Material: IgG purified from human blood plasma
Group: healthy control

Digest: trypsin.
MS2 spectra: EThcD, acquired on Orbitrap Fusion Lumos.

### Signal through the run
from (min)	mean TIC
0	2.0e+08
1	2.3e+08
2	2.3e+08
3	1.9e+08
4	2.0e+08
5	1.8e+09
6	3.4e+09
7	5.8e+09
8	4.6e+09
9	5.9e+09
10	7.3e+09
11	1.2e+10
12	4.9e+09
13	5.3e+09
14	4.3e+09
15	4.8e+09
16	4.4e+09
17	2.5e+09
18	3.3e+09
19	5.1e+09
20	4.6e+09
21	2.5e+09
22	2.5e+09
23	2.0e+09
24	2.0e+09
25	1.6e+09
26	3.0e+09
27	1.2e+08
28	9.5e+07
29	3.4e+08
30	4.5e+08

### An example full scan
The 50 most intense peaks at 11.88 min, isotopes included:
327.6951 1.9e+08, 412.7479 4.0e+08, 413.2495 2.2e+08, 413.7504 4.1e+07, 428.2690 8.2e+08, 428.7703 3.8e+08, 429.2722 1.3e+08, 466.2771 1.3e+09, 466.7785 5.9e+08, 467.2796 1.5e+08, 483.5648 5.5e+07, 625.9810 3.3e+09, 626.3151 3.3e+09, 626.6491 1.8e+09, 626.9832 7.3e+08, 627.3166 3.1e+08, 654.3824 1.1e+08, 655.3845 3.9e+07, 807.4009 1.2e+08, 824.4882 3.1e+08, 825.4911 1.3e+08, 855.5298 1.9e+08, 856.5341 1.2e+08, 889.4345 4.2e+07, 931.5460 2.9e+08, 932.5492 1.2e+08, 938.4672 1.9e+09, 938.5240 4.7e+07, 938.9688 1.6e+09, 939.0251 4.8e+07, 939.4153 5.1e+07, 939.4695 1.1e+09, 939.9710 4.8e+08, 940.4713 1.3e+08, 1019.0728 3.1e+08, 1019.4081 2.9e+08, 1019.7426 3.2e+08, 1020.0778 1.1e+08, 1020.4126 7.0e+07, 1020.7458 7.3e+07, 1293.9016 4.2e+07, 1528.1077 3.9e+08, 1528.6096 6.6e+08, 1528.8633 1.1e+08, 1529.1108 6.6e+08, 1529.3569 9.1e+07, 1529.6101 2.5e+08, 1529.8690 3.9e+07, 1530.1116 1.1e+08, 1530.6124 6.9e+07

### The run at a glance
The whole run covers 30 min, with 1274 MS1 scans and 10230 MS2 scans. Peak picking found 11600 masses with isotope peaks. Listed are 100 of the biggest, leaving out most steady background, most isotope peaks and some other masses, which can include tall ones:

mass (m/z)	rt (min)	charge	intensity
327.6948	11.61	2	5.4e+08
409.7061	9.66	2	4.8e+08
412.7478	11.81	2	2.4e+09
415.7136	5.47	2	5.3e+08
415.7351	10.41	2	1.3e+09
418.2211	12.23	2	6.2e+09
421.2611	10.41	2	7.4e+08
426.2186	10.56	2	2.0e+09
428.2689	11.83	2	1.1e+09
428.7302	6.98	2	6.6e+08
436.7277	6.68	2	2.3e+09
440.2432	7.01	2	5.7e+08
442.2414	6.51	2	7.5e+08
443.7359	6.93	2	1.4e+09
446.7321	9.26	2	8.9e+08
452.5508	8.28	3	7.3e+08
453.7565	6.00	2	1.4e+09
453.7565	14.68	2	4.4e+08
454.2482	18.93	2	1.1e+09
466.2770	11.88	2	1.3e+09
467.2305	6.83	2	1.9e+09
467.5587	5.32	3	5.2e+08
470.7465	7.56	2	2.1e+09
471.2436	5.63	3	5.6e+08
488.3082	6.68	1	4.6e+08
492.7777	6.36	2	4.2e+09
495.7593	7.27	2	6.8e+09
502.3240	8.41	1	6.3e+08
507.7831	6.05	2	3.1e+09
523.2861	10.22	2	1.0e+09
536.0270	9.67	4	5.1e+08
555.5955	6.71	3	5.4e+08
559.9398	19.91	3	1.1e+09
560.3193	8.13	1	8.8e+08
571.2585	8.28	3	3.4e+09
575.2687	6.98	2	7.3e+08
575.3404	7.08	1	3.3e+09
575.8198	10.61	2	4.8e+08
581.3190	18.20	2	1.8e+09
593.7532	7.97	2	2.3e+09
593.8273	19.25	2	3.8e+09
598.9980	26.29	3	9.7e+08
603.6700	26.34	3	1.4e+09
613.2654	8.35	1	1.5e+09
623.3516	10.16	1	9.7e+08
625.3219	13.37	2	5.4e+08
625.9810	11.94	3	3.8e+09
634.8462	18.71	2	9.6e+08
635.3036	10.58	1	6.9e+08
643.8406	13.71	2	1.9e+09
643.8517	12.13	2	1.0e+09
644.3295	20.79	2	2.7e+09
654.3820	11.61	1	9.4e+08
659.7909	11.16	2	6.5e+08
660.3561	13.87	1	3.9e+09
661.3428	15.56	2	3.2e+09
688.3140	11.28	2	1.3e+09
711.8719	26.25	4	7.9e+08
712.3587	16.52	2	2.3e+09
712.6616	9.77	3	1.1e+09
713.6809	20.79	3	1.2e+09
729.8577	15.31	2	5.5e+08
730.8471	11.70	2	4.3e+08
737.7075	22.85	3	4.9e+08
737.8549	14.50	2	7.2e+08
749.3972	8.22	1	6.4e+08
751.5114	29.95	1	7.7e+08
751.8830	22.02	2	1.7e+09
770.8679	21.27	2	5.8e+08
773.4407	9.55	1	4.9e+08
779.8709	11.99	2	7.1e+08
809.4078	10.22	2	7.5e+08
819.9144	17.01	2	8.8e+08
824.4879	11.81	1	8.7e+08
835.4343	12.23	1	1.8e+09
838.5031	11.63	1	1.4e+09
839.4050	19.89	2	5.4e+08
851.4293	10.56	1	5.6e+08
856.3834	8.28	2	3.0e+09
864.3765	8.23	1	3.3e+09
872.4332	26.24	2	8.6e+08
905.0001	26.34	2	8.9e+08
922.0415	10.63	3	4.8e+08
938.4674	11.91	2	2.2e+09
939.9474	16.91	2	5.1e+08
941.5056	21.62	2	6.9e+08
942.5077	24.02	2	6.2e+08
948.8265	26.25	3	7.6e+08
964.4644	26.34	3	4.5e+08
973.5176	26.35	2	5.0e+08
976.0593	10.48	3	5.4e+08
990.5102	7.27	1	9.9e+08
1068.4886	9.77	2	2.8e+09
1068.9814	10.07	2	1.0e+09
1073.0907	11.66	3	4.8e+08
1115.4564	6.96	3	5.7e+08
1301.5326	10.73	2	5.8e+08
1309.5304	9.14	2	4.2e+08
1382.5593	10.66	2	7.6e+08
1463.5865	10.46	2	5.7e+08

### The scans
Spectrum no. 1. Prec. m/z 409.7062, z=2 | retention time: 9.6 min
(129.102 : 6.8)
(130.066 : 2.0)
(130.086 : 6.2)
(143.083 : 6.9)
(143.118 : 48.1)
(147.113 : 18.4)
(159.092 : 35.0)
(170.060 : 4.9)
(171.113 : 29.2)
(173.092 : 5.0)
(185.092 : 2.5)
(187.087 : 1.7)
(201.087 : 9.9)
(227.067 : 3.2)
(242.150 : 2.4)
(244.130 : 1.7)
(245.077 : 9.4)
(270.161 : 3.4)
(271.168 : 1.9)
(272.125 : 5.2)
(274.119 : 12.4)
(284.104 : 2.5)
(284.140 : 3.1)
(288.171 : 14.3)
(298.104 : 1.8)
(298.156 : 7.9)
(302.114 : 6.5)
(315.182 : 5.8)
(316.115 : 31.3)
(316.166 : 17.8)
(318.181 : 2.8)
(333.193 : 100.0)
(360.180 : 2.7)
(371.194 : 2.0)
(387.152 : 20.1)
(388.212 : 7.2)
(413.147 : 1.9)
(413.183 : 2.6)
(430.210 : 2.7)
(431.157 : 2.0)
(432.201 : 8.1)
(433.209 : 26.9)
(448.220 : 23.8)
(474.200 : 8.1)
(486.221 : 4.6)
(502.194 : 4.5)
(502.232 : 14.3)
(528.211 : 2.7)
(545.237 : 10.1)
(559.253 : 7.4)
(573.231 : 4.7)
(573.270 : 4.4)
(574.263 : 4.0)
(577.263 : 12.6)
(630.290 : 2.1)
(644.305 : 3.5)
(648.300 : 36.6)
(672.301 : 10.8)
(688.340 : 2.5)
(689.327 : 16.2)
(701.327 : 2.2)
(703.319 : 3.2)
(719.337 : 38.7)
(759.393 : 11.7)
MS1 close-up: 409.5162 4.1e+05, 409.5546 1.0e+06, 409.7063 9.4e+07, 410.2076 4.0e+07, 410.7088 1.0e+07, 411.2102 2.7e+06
Annotated peaks: y1 = 147.113, y2 = 333.193, y3 = 448.220, y4 = 577.263, y5 = 648.300, y6 = 719.337, z3 = 432.201, z6 = 703.319, b2 = 171.113, b3 = 242.150, b4 = 371.194, b5 = 486.221, b6 = 672.301, c6 = 689.327, y1-H2O = 129.102, y1-NH3 = 130.086, y2-H2O = 315.182, y2-NH3 = 316.166, y3-H2O = 430.210, y4-H2O = 559.253, y5-H2O = 630.290, y6-H2O = 701.327, z2+H = 318.181, z3+H = 433.209, a2 = 143.118, a6 = 644.305, int. AA = 143.083, int. AE-CO = 173.092, int. AE = 201.087, int. ED-H2O = 227.067, int. ED = 245.077, int. AAE = 272.125, int. DW-CO = 274.119, int. AED-H2O = 298.104, int. DW = 302.114, int. AED = 316.115, int. AAED = 387.152, int. EDW-H2O = 413.147, int. EDW = 431.157, int. AEDW = 502.194, imm(W) = 159.092
Candidates:
- VAAEDWK (confidence 0.98)
From: Immunoglobulin alpha-2 heavy chain (P0DOX2) (or a close relative)

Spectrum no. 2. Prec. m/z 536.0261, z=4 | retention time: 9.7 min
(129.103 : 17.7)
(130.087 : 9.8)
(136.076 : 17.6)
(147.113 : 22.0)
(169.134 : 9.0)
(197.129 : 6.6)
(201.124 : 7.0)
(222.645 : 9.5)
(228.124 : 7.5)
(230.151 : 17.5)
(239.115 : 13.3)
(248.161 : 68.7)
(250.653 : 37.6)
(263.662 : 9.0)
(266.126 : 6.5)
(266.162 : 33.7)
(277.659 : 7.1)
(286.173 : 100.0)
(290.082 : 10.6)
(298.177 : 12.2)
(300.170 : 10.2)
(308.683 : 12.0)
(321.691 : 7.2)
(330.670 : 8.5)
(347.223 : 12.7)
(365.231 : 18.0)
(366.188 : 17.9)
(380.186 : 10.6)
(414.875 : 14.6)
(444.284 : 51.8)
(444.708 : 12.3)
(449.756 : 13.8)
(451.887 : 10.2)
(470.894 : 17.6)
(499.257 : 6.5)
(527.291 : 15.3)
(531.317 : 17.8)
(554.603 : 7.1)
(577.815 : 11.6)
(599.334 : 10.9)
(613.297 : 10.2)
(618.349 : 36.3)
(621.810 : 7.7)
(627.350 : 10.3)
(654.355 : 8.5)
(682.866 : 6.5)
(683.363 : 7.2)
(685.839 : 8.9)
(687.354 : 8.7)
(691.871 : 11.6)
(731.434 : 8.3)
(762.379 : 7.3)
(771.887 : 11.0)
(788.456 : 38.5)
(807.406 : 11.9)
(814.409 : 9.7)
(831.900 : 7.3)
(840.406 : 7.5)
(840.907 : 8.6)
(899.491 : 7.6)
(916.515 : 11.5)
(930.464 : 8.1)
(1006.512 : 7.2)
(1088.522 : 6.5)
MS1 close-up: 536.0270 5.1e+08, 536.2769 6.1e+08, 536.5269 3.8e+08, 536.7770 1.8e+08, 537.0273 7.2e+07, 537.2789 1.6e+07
Annotated peaks: y1 = 147.113, y2 = 248.161, y4 = 444.284, y4(2+) = 222.645, y5 = 531.317, y6 = 618.349, y7 = 731.434, y8 = 788.456, y9 = 916.515, y10(2+) = 527.291, y11(2+) = 577.815, y12(2+) = 627.350, y13(2+) = 691.871, y14(2+) = 771.887, y15(2+) = 807.406, z17(2+) = 930.464, b2 = 266.162, b3 = 365.231, b5 = 599.334, b5(2+) = 300.170, b6(2+) = 380.186, b7(2+) = 444.708, b9 = 1088.522, b10(2+) = 613.297, b11(3+) = 451.887, b12(3+) = 470.894, b13(2+) = 762.379, c5(2+) = 308.683, c10(2+) = 621.810, c10(3+) = 414.875, c11(2+) = 685.839, c14(2+) = 814.409, c18(2+) = 1006.512, y1-H2O = 129.103, y1-NH3 = 130.087, y2-H2O = 230.151, y9-NH3 = 899.491, y9-H2O(2+) = 449.756, y13-H2O(2+) = 682.866, y13-NH3(2+) = 683.363, b3-H2O = 347.223, b15-H2O(2+) = 840.406, b15-NH3(2+) = 840.907, int. PV-CO = 169.134, int. PV = 197.129, int. VT = 201.124, int. TH = 239.115, int. HQ = 266.126, int. C[+57.0215]E = 290.082, int. PVT = 298.177, imm(Y) = 136.076
Candidates:
- HKVYAC[+57.0215]EVTHQGLSSPVTK (confidence 0.99)
From: Immunoglobulin kappa light chain (P0DOX7) (or a close relative)

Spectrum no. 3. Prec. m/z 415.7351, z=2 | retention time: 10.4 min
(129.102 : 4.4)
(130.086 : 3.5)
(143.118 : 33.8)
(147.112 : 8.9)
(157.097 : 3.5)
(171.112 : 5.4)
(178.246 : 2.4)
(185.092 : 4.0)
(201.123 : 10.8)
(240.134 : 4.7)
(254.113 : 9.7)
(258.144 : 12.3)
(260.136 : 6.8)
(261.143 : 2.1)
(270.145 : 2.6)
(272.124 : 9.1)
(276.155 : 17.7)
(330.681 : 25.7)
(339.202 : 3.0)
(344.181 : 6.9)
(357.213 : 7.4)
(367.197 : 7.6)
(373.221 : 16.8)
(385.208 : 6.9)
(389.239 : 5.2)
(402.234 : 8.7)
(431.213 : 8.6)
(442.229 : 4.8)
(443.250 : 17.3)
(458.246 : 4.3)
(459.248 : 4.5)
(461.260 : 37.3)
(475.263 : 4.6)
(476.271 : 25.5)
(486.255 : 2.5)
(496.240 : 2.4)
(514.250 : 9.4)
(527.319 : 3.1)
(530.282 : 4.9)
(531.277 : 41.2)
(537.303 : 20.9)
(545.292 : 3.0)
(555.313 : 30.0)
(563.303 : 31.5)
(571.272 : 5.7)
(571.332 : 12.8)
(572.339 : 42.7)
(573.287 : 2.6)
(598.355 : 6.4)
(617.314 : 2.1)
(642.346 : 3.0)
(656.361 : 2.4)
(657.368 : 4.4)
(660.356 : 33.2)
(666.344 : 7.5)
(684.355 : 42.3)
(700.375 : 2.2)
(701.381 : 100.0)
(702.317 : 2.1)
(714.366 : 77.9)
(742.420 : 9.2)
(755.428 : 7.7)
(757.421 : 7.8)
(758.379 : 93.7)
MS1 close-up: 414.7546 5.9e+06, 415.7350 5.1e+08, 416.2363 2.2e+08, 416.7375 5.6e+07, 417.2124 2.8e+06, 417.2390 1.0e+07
Annotated peaks: y1 = 147.112, y2 = 276.155, y3 = 389.239, y4 = 476.271, y5 = 563.303, y6 = 660.356, y6(2+) = 330.681, z2 = 260.136, z3 = 373.221, z7 = 757.421, b2 = 171.112, b5 = 442.229, b6 = 555.313, b7 = 684.355, c6 = 572.339, c7 = 701.381, y1-H2O = 129.102, y1-NH3 = 130.086, y2-H2O = 258.144, y5-H2O = 545.292, y6-H2O = 642.346, y7-H2O = 755.428, z2+H = 261.143, z4+H = 461.260, b6-H2O = 537.303, b7-H2O = 666.344, c5-H = 458.246, c6-H = 571.332, c7-H = 700.375, a2 = 143.118, a6 = 527.319, a7 = 656.361, int. PS-CO = 157.097, int. PS = 185.092, int. SI = 201.123, int. PSS-H2O = 254.113, int. PSS = 272.124, int. LPSS = 385.208, int. PSSIE = 514.250
Candidates:
- GLPSSIEK (confidence 0.99)
From: Immunoglobulin heavy constant gamma 4 (IGHG4, P01861)

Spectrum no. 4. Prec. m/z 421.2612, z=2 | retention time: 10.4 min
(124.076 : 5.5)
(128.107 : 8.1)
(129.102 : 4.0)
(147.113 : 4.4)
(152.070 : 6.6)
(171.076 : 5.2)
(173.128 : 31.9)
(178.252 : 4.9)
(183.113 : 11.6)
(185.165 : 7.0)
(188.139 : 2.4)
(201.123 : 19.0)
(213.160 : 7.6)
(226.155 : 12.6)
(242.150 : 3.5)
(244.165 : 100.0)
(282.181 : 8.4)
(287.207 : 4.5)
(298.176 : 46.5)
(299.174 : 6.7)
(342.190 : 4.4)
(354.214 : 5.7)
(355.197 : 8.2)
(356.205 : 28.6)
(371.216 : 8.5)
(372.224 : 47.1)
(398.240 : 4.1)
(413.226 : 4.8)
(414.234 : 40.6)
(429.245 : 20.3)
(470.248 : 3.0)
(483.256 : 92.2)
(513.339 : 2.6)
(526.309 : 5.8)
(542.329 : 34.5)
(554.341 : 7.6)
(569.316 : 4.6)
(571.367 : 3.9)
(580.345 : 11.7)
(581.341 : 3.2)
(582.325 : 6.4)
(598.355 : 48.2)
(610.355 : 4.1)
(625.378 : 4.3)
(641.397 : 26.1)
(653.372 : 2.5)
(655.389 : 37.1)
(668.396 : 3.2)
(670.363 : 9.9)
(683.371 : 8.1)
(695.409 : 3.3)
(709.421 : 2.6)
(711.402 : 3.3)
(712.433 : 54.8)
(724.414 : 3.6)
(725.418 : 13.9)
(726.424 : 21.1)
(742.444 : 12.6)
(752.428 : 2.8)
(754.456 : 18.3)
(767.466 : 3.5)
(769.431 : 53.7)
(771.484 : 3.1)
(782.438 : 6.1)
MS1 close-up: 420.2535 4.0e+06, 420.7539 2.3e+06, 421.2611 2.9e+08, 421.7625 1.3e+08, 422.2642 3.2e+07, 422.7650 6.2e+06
Annotated peaks: y1 = 147.113, y2 = 244.165, y3 = 372.224, y4 = 429.245, y5 = 542.329, y6 = 641.397, y7 = 742.444, z3 = 356.205, z4 = 413.226, z5 = 526.309, z6 = 625.378, z7 = 726.424, b2 = 201.123, b6 = 598.355, b7 = 695.409, c7 = 712.433, y1-H2O = 129.102, y2-H2O = 226.155, y3-H2O = 354.214, y3-NH3 = 355.197, y7-NH3 = 725.418, z4+H = 414.234, b2-H2O = 183.113, b3-H2O = 282.181, b6-H2O = 580.345, a2 = 173.128, int. VL-CO = 185.165, int. VL = 213.160, int. LGQ = 299.174, int. VLGQ = 398.240
Candidates:
- VTVLGQPK (confidence 0.99)
From: Immunoglobulin lambda-1 light chain (P0DOX8) (or a close relative)

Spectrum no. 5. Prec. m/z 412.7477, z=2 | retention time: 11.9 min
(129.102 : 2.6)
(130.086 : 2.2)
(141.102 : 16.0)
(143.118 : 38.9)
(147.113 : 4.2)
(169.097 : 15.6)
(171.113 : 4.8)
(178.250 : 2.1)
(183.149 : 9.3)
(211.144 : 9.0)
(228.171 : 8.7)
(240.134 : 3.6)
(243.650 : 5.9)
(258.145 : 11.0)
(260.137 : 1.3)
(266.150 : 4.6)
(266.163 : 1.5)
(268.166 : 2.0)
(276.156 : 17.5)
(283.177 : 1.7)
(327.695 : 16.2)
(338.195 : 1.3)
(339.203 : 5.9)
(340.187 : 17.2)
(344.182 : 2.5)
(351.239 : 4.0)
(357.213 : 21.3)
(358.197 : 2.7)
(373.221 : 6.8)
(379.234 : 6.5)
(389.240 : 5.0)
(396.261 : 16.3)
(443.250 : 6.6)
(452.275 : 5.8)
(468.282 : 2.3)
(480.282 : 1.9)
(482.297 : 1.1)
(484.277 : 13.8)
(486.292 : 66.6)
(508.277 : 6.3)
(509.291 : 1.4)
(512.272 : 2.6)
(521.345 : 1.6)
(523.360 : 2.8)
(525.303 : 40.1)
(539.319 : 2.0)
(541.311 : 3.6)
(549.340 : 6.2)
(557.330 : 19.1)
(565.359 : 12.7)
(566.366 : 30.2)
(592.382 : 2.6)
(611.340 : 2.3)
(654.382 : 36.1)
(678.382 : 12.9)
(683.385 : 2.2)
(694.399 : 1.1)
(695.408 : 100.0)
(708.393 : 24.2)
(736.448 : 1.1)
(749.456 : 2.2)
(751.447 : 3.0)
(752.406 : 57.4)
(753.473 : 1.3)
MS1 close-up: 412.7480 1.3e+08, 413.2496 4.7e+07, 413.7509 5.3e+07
Annotated peaks: y1 = 147.113, y2 = 276.156, y3 = 389.240, y4 = 486.292, y4(2+) = 243.650, y5 = 557.330, y6 = 654.382, y6(2+) = 327.695, z2 = 260.137, z3 = 373.221, z5 = 541.311, z7 = 751.447, b2 = 171.113, b3 = 268.166, b4 = 339.203, b6 = 549.340, b7 = 678.382, c6 = 566.366, c7 = 695.408, y1-H2O = 129.102, y1-NH3 = 130.086, y2-H2O = 258.145, y4-H2O = 468.282, y5-H2O = 539.319, y7-H2O = 749.456, c5-H = 452.275, c6-H = 565.359, c7-H = 694.399, a2 = 143.118, a6 = 521.345, int. PA-CO = 141.102, int. PA = 169.097, int. LP-CO = 183.149, int. LP = 211.144, int. PAP = 266.150, int. PIE = 340.187, int. LPAP = 379.234, int. PAPIE = 508.277
Candidates:
- GLPAPIEK (confidence 0.99)
From: Immunoglobulin heavy constant gamma 2 (IGHG2, P01859) (or a close relative)

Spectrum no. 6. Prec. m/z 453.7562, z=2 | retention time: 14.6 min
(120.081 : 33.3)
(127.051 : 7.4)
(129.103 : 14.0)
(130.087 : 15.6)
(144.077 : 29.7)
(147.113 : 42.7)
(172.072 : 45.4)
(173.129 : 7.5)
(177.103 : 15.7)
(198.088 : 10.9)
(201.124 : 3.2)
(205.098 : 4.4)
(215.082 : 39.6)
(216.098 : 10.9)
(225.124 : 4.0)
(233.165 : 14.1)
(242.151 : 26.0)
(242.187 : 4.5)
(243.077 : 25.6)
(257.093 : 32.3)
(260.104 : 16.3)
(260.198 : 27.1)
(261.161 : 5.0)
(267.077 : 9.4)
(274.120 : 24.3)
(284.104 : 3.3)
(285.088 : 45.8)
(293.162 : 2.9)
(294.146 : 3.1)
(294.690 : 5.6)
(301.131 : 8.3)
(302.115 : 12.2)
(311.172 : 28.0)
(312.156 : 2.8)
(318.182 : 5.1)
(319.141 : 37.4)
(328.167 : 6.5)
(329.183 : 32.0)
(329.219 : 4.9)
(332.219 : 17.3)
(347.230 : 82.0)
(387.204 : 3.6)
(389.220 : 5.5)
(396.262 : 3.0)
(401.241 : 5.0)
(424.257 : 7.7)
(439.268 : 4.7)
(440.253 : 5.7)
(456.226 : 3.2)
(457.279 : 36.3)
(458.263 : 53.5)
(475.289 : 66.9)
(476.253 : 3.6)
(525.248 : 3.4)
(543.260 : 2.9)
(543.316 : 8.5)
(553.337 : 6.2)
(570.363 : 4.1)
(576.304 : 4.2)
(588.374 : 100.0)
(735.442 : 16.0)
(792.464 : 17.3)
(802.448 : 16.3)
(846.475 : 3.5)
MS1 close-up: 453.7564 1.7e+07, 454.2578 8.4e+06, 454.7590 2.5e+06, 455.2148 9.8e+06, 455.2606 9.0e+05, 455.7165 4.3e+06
Annotated peaks: y1 = 147.113, y2 = 260.198, y3 = 347.230, y4 = 475.289, y5 = 588.374, y5(2+) = 294.690, y6 = 735.442, y7 = 792.464, b2 = 172.072, b3 = 319.141, y1-H2O = 129.103, y1-NH3 = 130.087, y2-H2O = 242.187, y3-H2O = 329.219, y4-H2O = 457.279, y4-NH3 = 458.263, y5-H2O = 570.363, z3+H = 332.219, b3-H2O = 301.131, b3-NH3 = 302.115, b5-NH3 = 543.260, c5-H = 576.304, a2 = 144.077, int. SL-CO = 173.129, int. GF-CO = 177.103, int. QS-H2O = 198.088, int. SL = 201.124, int. GF = 205.098, int. QS = 216.098, int. FI-CO = 233.165, int. IQ = 242.151, int. FI = 261.161, int. IQS-H2O = 311.172, int. GFI = 318.182, int. IQS = 329.183, int. FIQ = 389.220, int. FIQS = 476.253, imm(F) = 120.081
Candidates:
- NGFIQSLK (confidence 0.99)
From: Immunoglobulin G-binding protein A (spa, P38507, Staphylococcus aureus), a common contaminant

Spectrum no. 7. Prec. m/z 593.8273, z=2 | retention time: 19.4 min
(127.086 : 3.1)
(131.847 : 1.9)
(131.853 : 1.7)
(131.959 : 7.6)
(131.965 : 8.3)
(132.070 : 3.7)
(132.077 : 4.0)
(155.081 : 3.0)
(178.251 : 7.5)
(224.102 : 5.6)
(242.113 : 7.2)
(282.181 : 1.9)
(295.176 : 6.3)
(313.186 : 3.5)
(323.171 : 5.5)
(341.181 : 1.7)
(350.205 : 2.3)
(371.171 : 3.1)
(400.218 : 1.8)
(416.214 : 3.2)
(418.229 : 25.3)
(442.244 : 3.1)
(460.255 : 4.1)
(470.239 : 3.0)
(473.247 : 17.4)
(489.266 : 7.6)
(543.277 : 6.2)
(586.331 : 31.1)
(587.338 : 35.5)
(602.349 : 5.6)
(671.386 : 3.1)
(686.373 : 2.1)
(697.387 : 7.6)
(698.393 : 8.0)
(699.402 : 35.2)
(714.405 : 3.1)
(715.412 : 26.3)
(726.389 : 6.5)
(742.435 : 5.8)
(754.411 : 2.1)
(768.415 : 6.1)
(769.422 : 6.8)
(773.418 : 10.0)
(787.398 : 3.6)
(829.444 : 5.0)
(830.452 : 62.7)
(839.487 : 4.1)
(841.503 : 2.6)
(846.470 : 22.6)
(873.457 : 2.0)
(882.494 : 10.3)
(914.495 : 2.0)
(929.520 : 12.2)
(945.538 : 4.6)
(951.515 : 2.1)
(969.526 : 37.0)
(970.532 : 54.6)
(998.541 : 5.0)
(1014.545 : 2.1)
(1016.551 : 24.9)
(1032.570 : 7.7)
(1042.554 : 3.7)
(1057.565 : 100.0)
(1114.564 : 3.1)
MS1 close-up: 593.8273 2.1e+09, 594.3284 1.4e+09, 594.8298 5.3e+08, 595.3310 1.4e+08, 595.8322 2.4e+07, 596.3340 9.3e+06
Annotated peaks: y4 = 418.229, y5 = 489.266, y6 = 602.349, y7 = 699.402, y7(2+) = 350.205, y8 = 846.470, y9 = 945.538, y10 = 1032.570, z5 = 473.247, z6 = 586.331, z8 = 830.452, z9 = 929.520, z10 = 1016.551, b2 = 155.081, b3 = 242.113, b4 = 341.181, b8 = 769.422, c7 = 715.412, c10 = 970.532, c11 = 1057.565, y4-H2O = 400.218, y8-NH3 = 829.444, z6+H = 587.338, b3-H2O = 224.102, b4-H2O = 323.171, b5-H2O = 470.239, c7-H = 714.405, c9-H = 882.494, c10-H = 969.526, a2 = 127.086, a4 = 313.186, int. PLA = 282.181
Candidates:
- GPSVFPLAPSSK (confidence 0.99)
From: Immunoglobulin gamma-1 heavy chain (P0DOX5) (or a close relative)

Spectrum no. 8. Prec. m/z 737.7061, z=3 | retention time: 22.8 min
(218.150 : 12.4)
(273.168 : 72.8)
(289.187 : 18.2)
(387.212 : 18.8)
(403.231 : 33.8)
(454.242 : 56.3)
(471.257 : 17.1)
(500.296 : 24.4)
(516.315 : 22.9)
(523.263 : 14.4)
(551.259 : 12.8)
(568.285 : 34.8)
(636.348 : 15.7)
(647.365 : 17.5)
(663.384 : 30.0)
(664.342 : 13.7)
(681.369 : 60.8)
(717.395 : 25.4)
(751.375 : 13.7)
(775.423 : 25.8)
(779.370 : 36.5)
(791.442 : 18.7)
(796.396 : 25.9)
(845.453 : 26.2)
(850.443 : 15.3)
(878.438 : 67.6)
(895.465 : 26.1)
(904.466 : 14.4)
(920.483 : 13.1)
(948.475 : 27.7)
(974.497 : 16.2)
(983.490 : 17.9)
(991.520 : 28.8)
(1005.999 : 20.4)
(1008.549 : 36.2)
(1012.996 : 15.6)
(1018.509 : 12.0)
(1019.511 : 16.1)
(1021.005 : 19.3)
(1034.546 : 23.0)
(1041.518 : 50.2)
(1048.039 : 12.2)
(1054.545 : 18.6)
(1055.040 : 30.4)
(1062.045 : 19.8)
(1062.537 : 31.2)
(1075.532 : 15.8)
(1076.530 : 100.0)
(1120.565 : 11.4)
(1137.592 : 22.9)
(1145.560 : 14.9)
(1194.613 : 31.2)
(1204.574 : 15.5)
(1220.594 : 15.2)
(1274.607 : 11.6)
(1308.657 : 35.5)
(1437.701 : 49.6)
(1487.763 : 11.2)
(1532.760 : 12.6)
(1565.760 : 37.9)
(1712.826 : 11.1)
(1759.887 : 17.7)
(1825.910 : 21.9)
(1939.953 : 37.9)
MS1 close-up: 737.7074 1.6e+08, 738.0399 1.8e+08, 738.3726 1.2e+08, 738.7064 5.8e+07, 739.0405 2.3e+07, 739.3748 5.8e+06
Annotated peaks: y2 = 218.150, y3 = 289.187, y4 = 403.231, y5 = 516.315, y6 = 663.384, y7 = 791.442, y8 = 920.483, y11 = 1220.594, y18(2+) = 1021.005, z3 = 273.168, z4 = 387.212, z5 = 500.296, z6 = 647.365, z7 = 775.423, z8 = 904.466, z9 = 1018.509, z10 = 1075.532, z11 = 1204.574, z17(2+) = 948.475, z18(2+) = 1012.996, b5 = 551.259, b6 = 664.342, b7 = 779.370, b8 = 878.438, b9 = 991.520, b10 = 1120.565, c4 = 454.242, c5 = 568.285, c6 = 681.369, c7 = 796.396, c8 = 895.465, c9 = 1008.549, c10 = 1137.592, c11 = 1194.613, c12 = 1308.657, c13 = 1437.701, c14 = 1565.760, c15 = 1712.826, c16 = 1825.910, c17 = 1939.953, c18(2+) = 1005.999, c19(2+) = 1041.518, z9+H = 1019.511, z14+H = 1532.760, z16+H = 1759.887, b9-NH3 = 974.497, b12-NH3 = 1274.607, a5 = 523.263, a6 = 636.348, a7 = 751.375, a8 = 850.443
Candidates:
- LGEHNIDVLEGNEQFINAAK (confidence 0.99)
From: Trypsin (P00761, Sus scrofa), a common contaminant

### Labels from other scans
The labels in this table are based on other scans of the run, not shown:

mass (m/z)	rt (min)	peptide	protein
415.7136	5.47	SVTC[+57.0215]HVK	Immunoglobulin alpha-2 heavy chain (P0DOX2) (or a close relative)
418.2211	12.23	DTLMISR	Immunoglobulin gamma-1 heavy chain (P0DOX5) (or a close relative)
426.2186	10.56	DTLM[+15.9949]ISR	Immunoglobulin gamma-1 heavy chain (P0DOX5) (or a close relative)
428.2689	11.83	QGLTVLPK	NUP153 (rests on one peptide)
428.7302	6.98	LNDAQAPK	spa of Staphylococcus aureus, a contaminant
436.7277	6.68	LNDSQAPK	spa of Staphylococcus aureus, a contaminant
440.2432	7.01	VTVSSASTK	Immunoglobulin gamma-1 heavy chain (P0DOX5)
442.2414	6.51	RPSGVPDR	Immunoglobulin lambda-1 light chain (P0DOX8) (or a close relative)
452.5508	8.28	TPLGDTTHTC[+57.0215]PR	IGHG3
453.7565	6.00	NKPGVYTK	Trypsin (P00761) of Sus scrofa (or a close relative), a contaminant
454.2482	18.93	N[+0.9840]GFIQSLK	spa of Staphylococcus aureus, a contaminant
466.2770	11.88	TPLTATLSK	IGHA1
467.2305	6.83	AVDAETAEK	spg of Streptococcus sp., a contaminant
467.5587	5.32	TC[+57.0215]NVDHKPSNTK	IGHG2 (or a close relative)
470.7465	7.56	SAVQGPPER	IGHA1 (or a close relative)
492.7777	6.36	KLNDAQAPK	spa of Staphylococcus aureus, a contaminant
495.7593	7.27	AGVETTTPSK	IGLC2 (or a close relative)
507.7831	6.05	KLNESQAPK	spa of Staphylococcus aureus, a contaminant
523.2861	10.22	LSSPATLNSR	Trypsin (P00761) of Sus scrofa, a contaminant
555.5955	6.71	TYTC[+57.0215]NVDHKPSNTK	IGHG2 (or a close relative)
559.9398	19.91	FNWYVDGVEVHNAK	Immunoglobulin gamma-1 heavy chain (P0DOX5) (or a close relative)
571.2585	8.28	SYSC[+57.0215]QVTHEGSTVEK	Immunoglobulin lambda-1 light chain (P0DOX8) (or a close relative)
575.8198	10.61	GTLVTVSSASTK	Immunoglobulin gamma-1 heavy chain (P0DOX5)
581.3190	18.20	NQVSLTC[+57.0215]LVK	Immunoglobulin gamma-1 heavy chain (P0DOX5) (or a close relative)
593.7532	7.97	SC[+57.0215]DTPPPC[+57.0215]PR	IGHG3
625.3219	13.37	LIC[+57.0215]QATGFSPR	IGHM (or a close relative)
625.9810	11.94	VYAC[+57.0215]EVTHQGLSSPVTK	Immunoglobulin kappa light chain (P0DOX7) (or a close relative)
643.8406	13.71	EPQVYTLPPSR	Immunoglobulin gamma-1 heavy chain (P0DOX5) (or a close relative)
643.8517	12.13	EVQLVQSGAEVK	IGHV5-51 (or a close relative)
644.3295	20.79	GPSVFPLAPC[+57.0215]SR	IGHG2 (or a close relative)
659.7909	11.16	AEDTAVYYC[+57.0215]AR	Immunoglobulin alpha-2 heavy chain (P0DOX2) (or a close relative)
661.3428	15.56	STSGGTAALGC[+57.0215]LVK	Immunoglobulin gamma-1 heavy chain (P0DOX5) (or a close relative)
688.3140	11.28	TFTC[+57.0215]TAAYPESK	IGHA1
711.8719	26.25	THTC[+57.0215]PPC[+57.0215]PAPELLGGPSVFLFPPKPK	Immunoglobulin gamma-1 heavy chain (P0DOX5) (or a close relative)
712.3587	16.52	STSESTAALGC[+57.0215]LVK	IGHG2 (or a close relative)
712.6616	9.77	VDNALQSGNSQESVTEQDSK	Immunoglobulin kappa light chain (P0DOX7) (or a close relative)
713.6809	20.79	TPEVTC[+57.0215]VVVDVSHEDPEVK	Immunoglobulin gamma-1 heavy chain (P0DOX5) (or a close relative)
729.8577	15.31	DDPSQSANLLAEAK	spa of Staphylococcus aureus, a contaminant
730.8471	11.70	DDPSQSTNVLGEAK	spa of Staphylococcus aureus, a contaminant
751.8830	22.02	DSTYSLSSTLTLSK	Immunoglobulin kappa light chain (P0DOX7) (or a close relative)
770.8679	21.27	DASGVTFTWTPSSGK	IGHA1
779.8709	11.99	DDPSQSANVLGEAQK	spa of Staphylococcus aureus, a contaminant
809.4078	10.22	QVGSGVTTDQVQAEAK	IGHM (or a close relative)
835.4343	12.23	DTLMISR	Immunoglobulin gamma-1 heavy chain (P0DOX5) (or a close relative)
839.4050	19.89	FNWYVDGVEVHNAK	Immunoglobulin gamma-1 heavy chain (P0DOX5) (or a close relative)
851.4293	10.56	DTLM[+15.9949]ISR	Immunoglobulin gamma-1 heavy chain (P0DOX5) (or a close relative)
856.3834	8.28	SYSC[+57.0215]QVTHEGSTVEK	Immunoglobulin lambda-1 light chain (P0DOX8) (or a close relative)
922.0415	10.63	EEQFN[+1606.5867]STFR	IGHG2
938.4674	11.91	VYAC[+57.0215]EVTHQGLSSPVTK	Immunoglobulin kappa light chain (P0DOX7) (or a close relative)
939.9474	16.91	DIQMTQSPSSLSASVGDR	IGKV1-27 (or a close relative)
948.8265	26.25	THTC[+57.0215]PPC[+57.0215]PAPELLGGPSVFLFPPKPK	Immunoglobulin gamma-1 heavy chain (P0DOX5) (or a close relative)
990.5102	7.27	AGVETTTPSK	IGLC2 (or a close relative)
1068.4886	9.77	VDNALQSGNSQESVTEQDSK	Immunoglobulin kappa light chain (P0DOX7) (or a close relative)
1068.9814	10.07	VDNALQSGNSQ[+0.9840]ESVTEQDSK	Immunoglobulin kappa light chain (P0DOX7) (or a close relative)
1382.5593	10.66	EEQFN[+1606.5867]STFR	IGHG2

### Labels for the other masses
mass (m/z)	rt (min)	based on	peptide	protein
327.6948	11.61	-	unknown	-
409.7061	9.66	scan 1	VAAEDWK	Immunoglobulin alpha-2 heavy chain (P0DOX2) (or a close relative)
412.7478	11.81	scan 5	GLPAPIEK	IGHG2 (or a close relative)
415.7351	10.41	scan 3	GLPSSIEK	IGHG4
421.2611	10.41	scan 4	VTVLGQPK	Immunoglobulin lambda-1 light chain (P0DOX8) (or a close relative)
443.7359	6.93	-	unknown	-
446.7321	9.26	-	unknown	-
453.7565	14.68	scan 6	NGFIQSLK	spa of Staphylococcus aureus, a contaminant
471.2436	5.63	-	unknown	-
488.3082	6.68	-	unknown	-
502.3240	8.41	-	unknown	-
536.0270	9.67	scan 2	HKVYAC[+57.0215]EVTHQGLSSPVTK	Immunoglobulin kappa light chain (P0DOX7) (or a close relative)
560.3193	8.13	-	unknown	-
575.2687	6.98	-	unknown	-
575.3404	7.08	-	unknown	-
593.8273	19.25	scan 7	GPSVFPLAPSSK	Immunoglobulin gamma-1 heavy chain (P0DOX5) (or a close relative)
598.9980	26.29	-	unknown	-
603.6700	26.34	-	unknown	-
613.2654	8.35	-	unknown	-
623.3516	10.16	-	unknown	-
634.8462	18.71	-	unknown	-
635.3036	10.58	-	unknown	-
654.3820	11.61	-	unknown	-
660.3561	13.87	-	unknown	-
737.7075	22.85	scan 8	LGEHNIDVLEGNEQFINAAK	Trypsin (P00761) of Sus scrofa, a contaminant
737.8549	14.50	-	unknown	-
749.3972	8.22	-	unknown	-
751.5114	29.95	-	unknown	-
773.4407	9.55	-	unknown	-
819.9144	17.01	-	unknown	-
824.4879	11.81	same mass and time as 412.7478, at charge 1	GLPAPIEK	IGHG2 (or a close relative)
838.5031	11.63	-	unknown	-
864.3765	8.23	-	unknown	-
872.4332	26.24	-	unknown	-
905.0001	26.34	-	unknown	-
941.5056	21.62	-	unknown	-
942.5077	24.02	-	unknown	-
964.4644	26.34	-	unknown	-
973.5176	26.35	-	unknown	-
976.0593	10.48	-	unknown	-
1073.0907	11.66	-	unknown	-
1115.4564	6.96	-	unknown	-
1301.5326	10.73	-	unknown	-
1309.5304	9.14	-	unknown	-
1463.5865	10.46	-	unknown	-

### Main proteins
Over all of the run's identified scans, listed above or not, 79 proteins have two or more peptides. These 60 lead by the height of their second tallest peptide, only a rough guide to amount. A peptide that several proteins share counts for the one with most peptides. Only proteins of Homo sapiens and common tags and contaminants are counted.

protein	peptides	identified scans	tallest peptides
Immunoglobulin gamma-1 heavy chain (P0DOX5)	52	270	7.0e+09 6.2e+09 3.8e+09
Immunoglobulin G-binding protein A (spa, P38507, Staphylococcus aureus), a common contaminant	27	125	4.2e+09 3.1e+09 2.3e+09
Immunoglobulin kappa light chain (P0DOX7) (or a close relative)	33	164	3.8e+09 2.8e+09 1.7e+09
Immunoglobulin heavy constant gamma 2 (IGHG2, P01859)	23	111	2.7e+09 2.4e+09 2.3e+09
Trypsin (P00761, Sus scrofa), a common contaminant	10	31	1.6e+09 1.4e+09 1.0e+09
Immunoglobulin heavy constant alpha 1 (IGHA1, P01876)	9	30	2.1e+09 1.3e+09 1.3e+09
Immunoglobulin lambda-1 light chain (P0DOX8) (or a close relative)	14	54	3.4e+09 1.0e+09 7.5e+08
Immunoglobulin heavy constant gamma 3 (IGHG3, P01860)	9	32	2.3e+09 7.3e+08 4.2e+08
Immunoglobulin G-binding protein G (spg, P06654, Streptococcus sp.), a common contaminant	9	45	1.9e+09 7.2e+08 2.5e+08
Immunoglobulin heavy constant mu (IGHM, P01871)	22	94	7.5e+08 5.4e+08 3.9e+08
Immunoglobulin alpha-2 heavy chain (P0DOX2)	19	51	6.5e+08 5.3e+08 4.8e+08
Immunoglobulin lambda constant 2 (IGLC2, P0DOY2) (or a close relative)	5	27	6.8e+09 3.6e+08 2.2e+07
Immunoglobulin heavy constant gamma 4 (IGHG4, P01861)	5	38	1.3e+09 2.7e+08 3.7e+07
Immunoglobulin kappa variable 3-20 (IGKV3-20, P01619)	9	30	4.1e+08 2.7e+08 1.2e+08
Immunoglobulin kappa variable 3D-11 (IGKV3D-11, A0A0A0MRZ8) (or a close relative)	4	9	2.6e+08 2.2e+08 1.4e+07
Immunoglobulin lambda variable 3-9 (IGLV3-9, A0A075B6K5) (or a close relative)	5	9	4.0e+08 1.9e+08 2.3e+07
Albumin (ALB, P02768)	32	75	1.5e+08 1.5e+08 1.5e+08
Immunoglobulin kappa variable 1-27 (IGKV1-27, A0A075B6S5)	9	19	5.1e+08 1.4e+08 6.4e+07
Immunoglobulin lambda variable 7-46 (IGLV7-46, A0A075B6I9)	3	6	1.6e+08 1.3e+08 1.1e+07
Immunoglobulin lambda variable 3-19 (IGLV3-19, P01714)	6	12	2.8e+08 1.1e+08 5.0e+07
Immunoglobulin heavy variable 3-72 (IGHV3-72, A0A0B4J1Y9)	8	14	1.6e+08 1.0e+08 3.8e+07
Complement C1q subcomponent subunit C (C1QC, P02747)	6	15	9.9e+07 9.1e+07 7.1e+07
Immunoglobulin heavy variable 3-7 (IGHV3-7, P01780)	2	4	1.4e+08 9.1e+07
Immunoglobulin kappa variable 4-1 (IGKV4-1, P06312)	6	14	9.5e+07 8.5e+07 6.0e+07
Complement C1q subcomponent subunit A (C1QA, P02745)	3	5	1.2e+08 8.4e+07 2.4e+07
Immunoglobulin heavy variable 3-74 (IGHV3-74, A0A0B4J1X5)	4	6	1.2e+08 8.3e+07 1.3e+07
Immunoglobulin J chain (JCHAIN, P01591)	8	19	1.1e+08 7.5e+07 5.7e+07
Fibronectin (FN1, P02751)	53	108	1.1e+08 7.0e+07 7.0e+07
Immunoglobulin kappa variable 2D-29 (IGKV2D-29, A0A075B6S2) (or a close relative)	2	6	8.7e+08 6.9e+07
Immunoglobulin heavy variable 4-34 (IGHV4-34, P06331)	6	20	1.9e+08 6.0e+07 4.3e+07
C4b-binding protein alpha chain (C4BPA, P04003)	18	35	5.1e+07 4.8e+07 4.4e+07
Immunoglobulin heavy variable 5-51 (IGHV5-51, A0A0C4DH38)	7	14	1.0e+09 4.8e+07 3.2e+07
Immunoglobulin lambda variable 1-44 (IGLV1-44, P01699)	7	14	1.0e+08 4.7e+07 2.6e+07
Complement C1q subcomponent subunit B (C1QB, P02746)	6	18	1.3e+08 4.6e+07 4.2e+07
Immunoglobulin kappa variable 3D-15 (IGKV3D-15, A0A087WSY6)	5	12	8.8e+07 4.2e+07 3.4e+07
Immunoglobulin kappa variable 1-6 (IGKV1-6, A0A0C4DH72)	2	5	9.0e+07 3.8e+07
CD5 antigen-like (CD5L, O43866)	15	27	9.3e+07 3.5e+07 3.3e+07
Plasminogen (PLG, P00747)	27	44	5.2e+07 3.2e+07 2.9e+07
Immunoglobulin heavy variable 6-1 (IGHV6-1, A0A0B4J1U7)	2	7	9.0e+07 3.2e+07
Immunoglobulin kappa variable 1-39 (IGKV1-39, P01597)	7	21	4.0e+07 2.8e+07 2.7e+07
Immunoglobulin lambda variable 10-54 (IGLV10-54, A0A075B6I4)	3	5	1.1e+08 2.8e+07 9.2e+06
Immunoglobulin heavy variable 3-53 (IGHV3-53, P01767) (or a close relative)	2	9	1.3e+08 2.7e+07
Immunoglobulin lambda variable 3-27 (IGLV3-27, P01718)	4	6	1.0e+08 2.6e+07 1.1e+07
Annexin A2 (ANXA2, P07355) (or a close relative)	2	2	2.9e+07 2.6e+07
Immunoglobulin lambda variable 1-40 (IGLV1-40, P01703)	4	5	3.7e+07 2.5e+07 1.8e+07
Probable non-functional immunoglobulinn kappa variable 1-37 (IGKV1-37, A0A075B6S9)	3	3	4.5e+07 2.4e+07 3.5e+06
Probable non-functional immunoglobulin heavy variable 3-35 (IGHV3-35, A0A0C4DH35)	3	5	7.2e+07 2.3e+07 7.9e+06
Apolipoprotein A-I (APOA1, P02647)	7	12	2.2e+07 2.2e+07 2.1e+07
Immunoglobulin lambda variable 6-57 (IGLV6-57, P01721)	2	4	2.8e+07 2.2e+07
Immunoglobulin epsilon heavy chain (P0DOX4)	2	3	8.3e+07 2.2e+07
Alpha-1-antitrypsin (SERPINA1, P01009)	10	12	2.9e+07 2.1e+07 1.5e+07
Immunoglobulin heavy variable 3-15 (IGHV3-15, A0A0B4J1V0)	2	4	3.0e+07 1.9e+07
Immunoglobulin heavy variable 1-69D (IGHV1-69D, A0A0B4J2H0) (or a close relative)	3	7	1.3e+08 1.8e+07 6.0e+06
Immunoglobulin kappa variable 6D-21 (IGKV6D-21, A0A0A0MT36) (or a close relative)	2	2	1.9e+07 1.8e+07
Clusterin (CLU, P10909)	4	6	2.0e+07 1.5e+07 7.5e+06
Immunoglobulin heavy variable 3-64D (IGHV3-64D, A0A0J9YX35)	2	6	2.7e+07 1.5e+07
Immunoglobulin heavy variable 5-10-1 (IGHV5-10-1, A0A0J9YXX1)	2	3	1.7e+07 1.5e+07
Immunoglobulin kappa constant (IGKC, P01834)	2	3	5.3e+07 1.5e+07
Immunoglobulin lambda variable 8-61 (IGLV8-61, A0A075B6I0)	2	4	8.8e+07 1.4e+07
Haptoglobin-related protein (HPR, P00739)	7	13	1.6e+07 1.1e+07 9.3e+06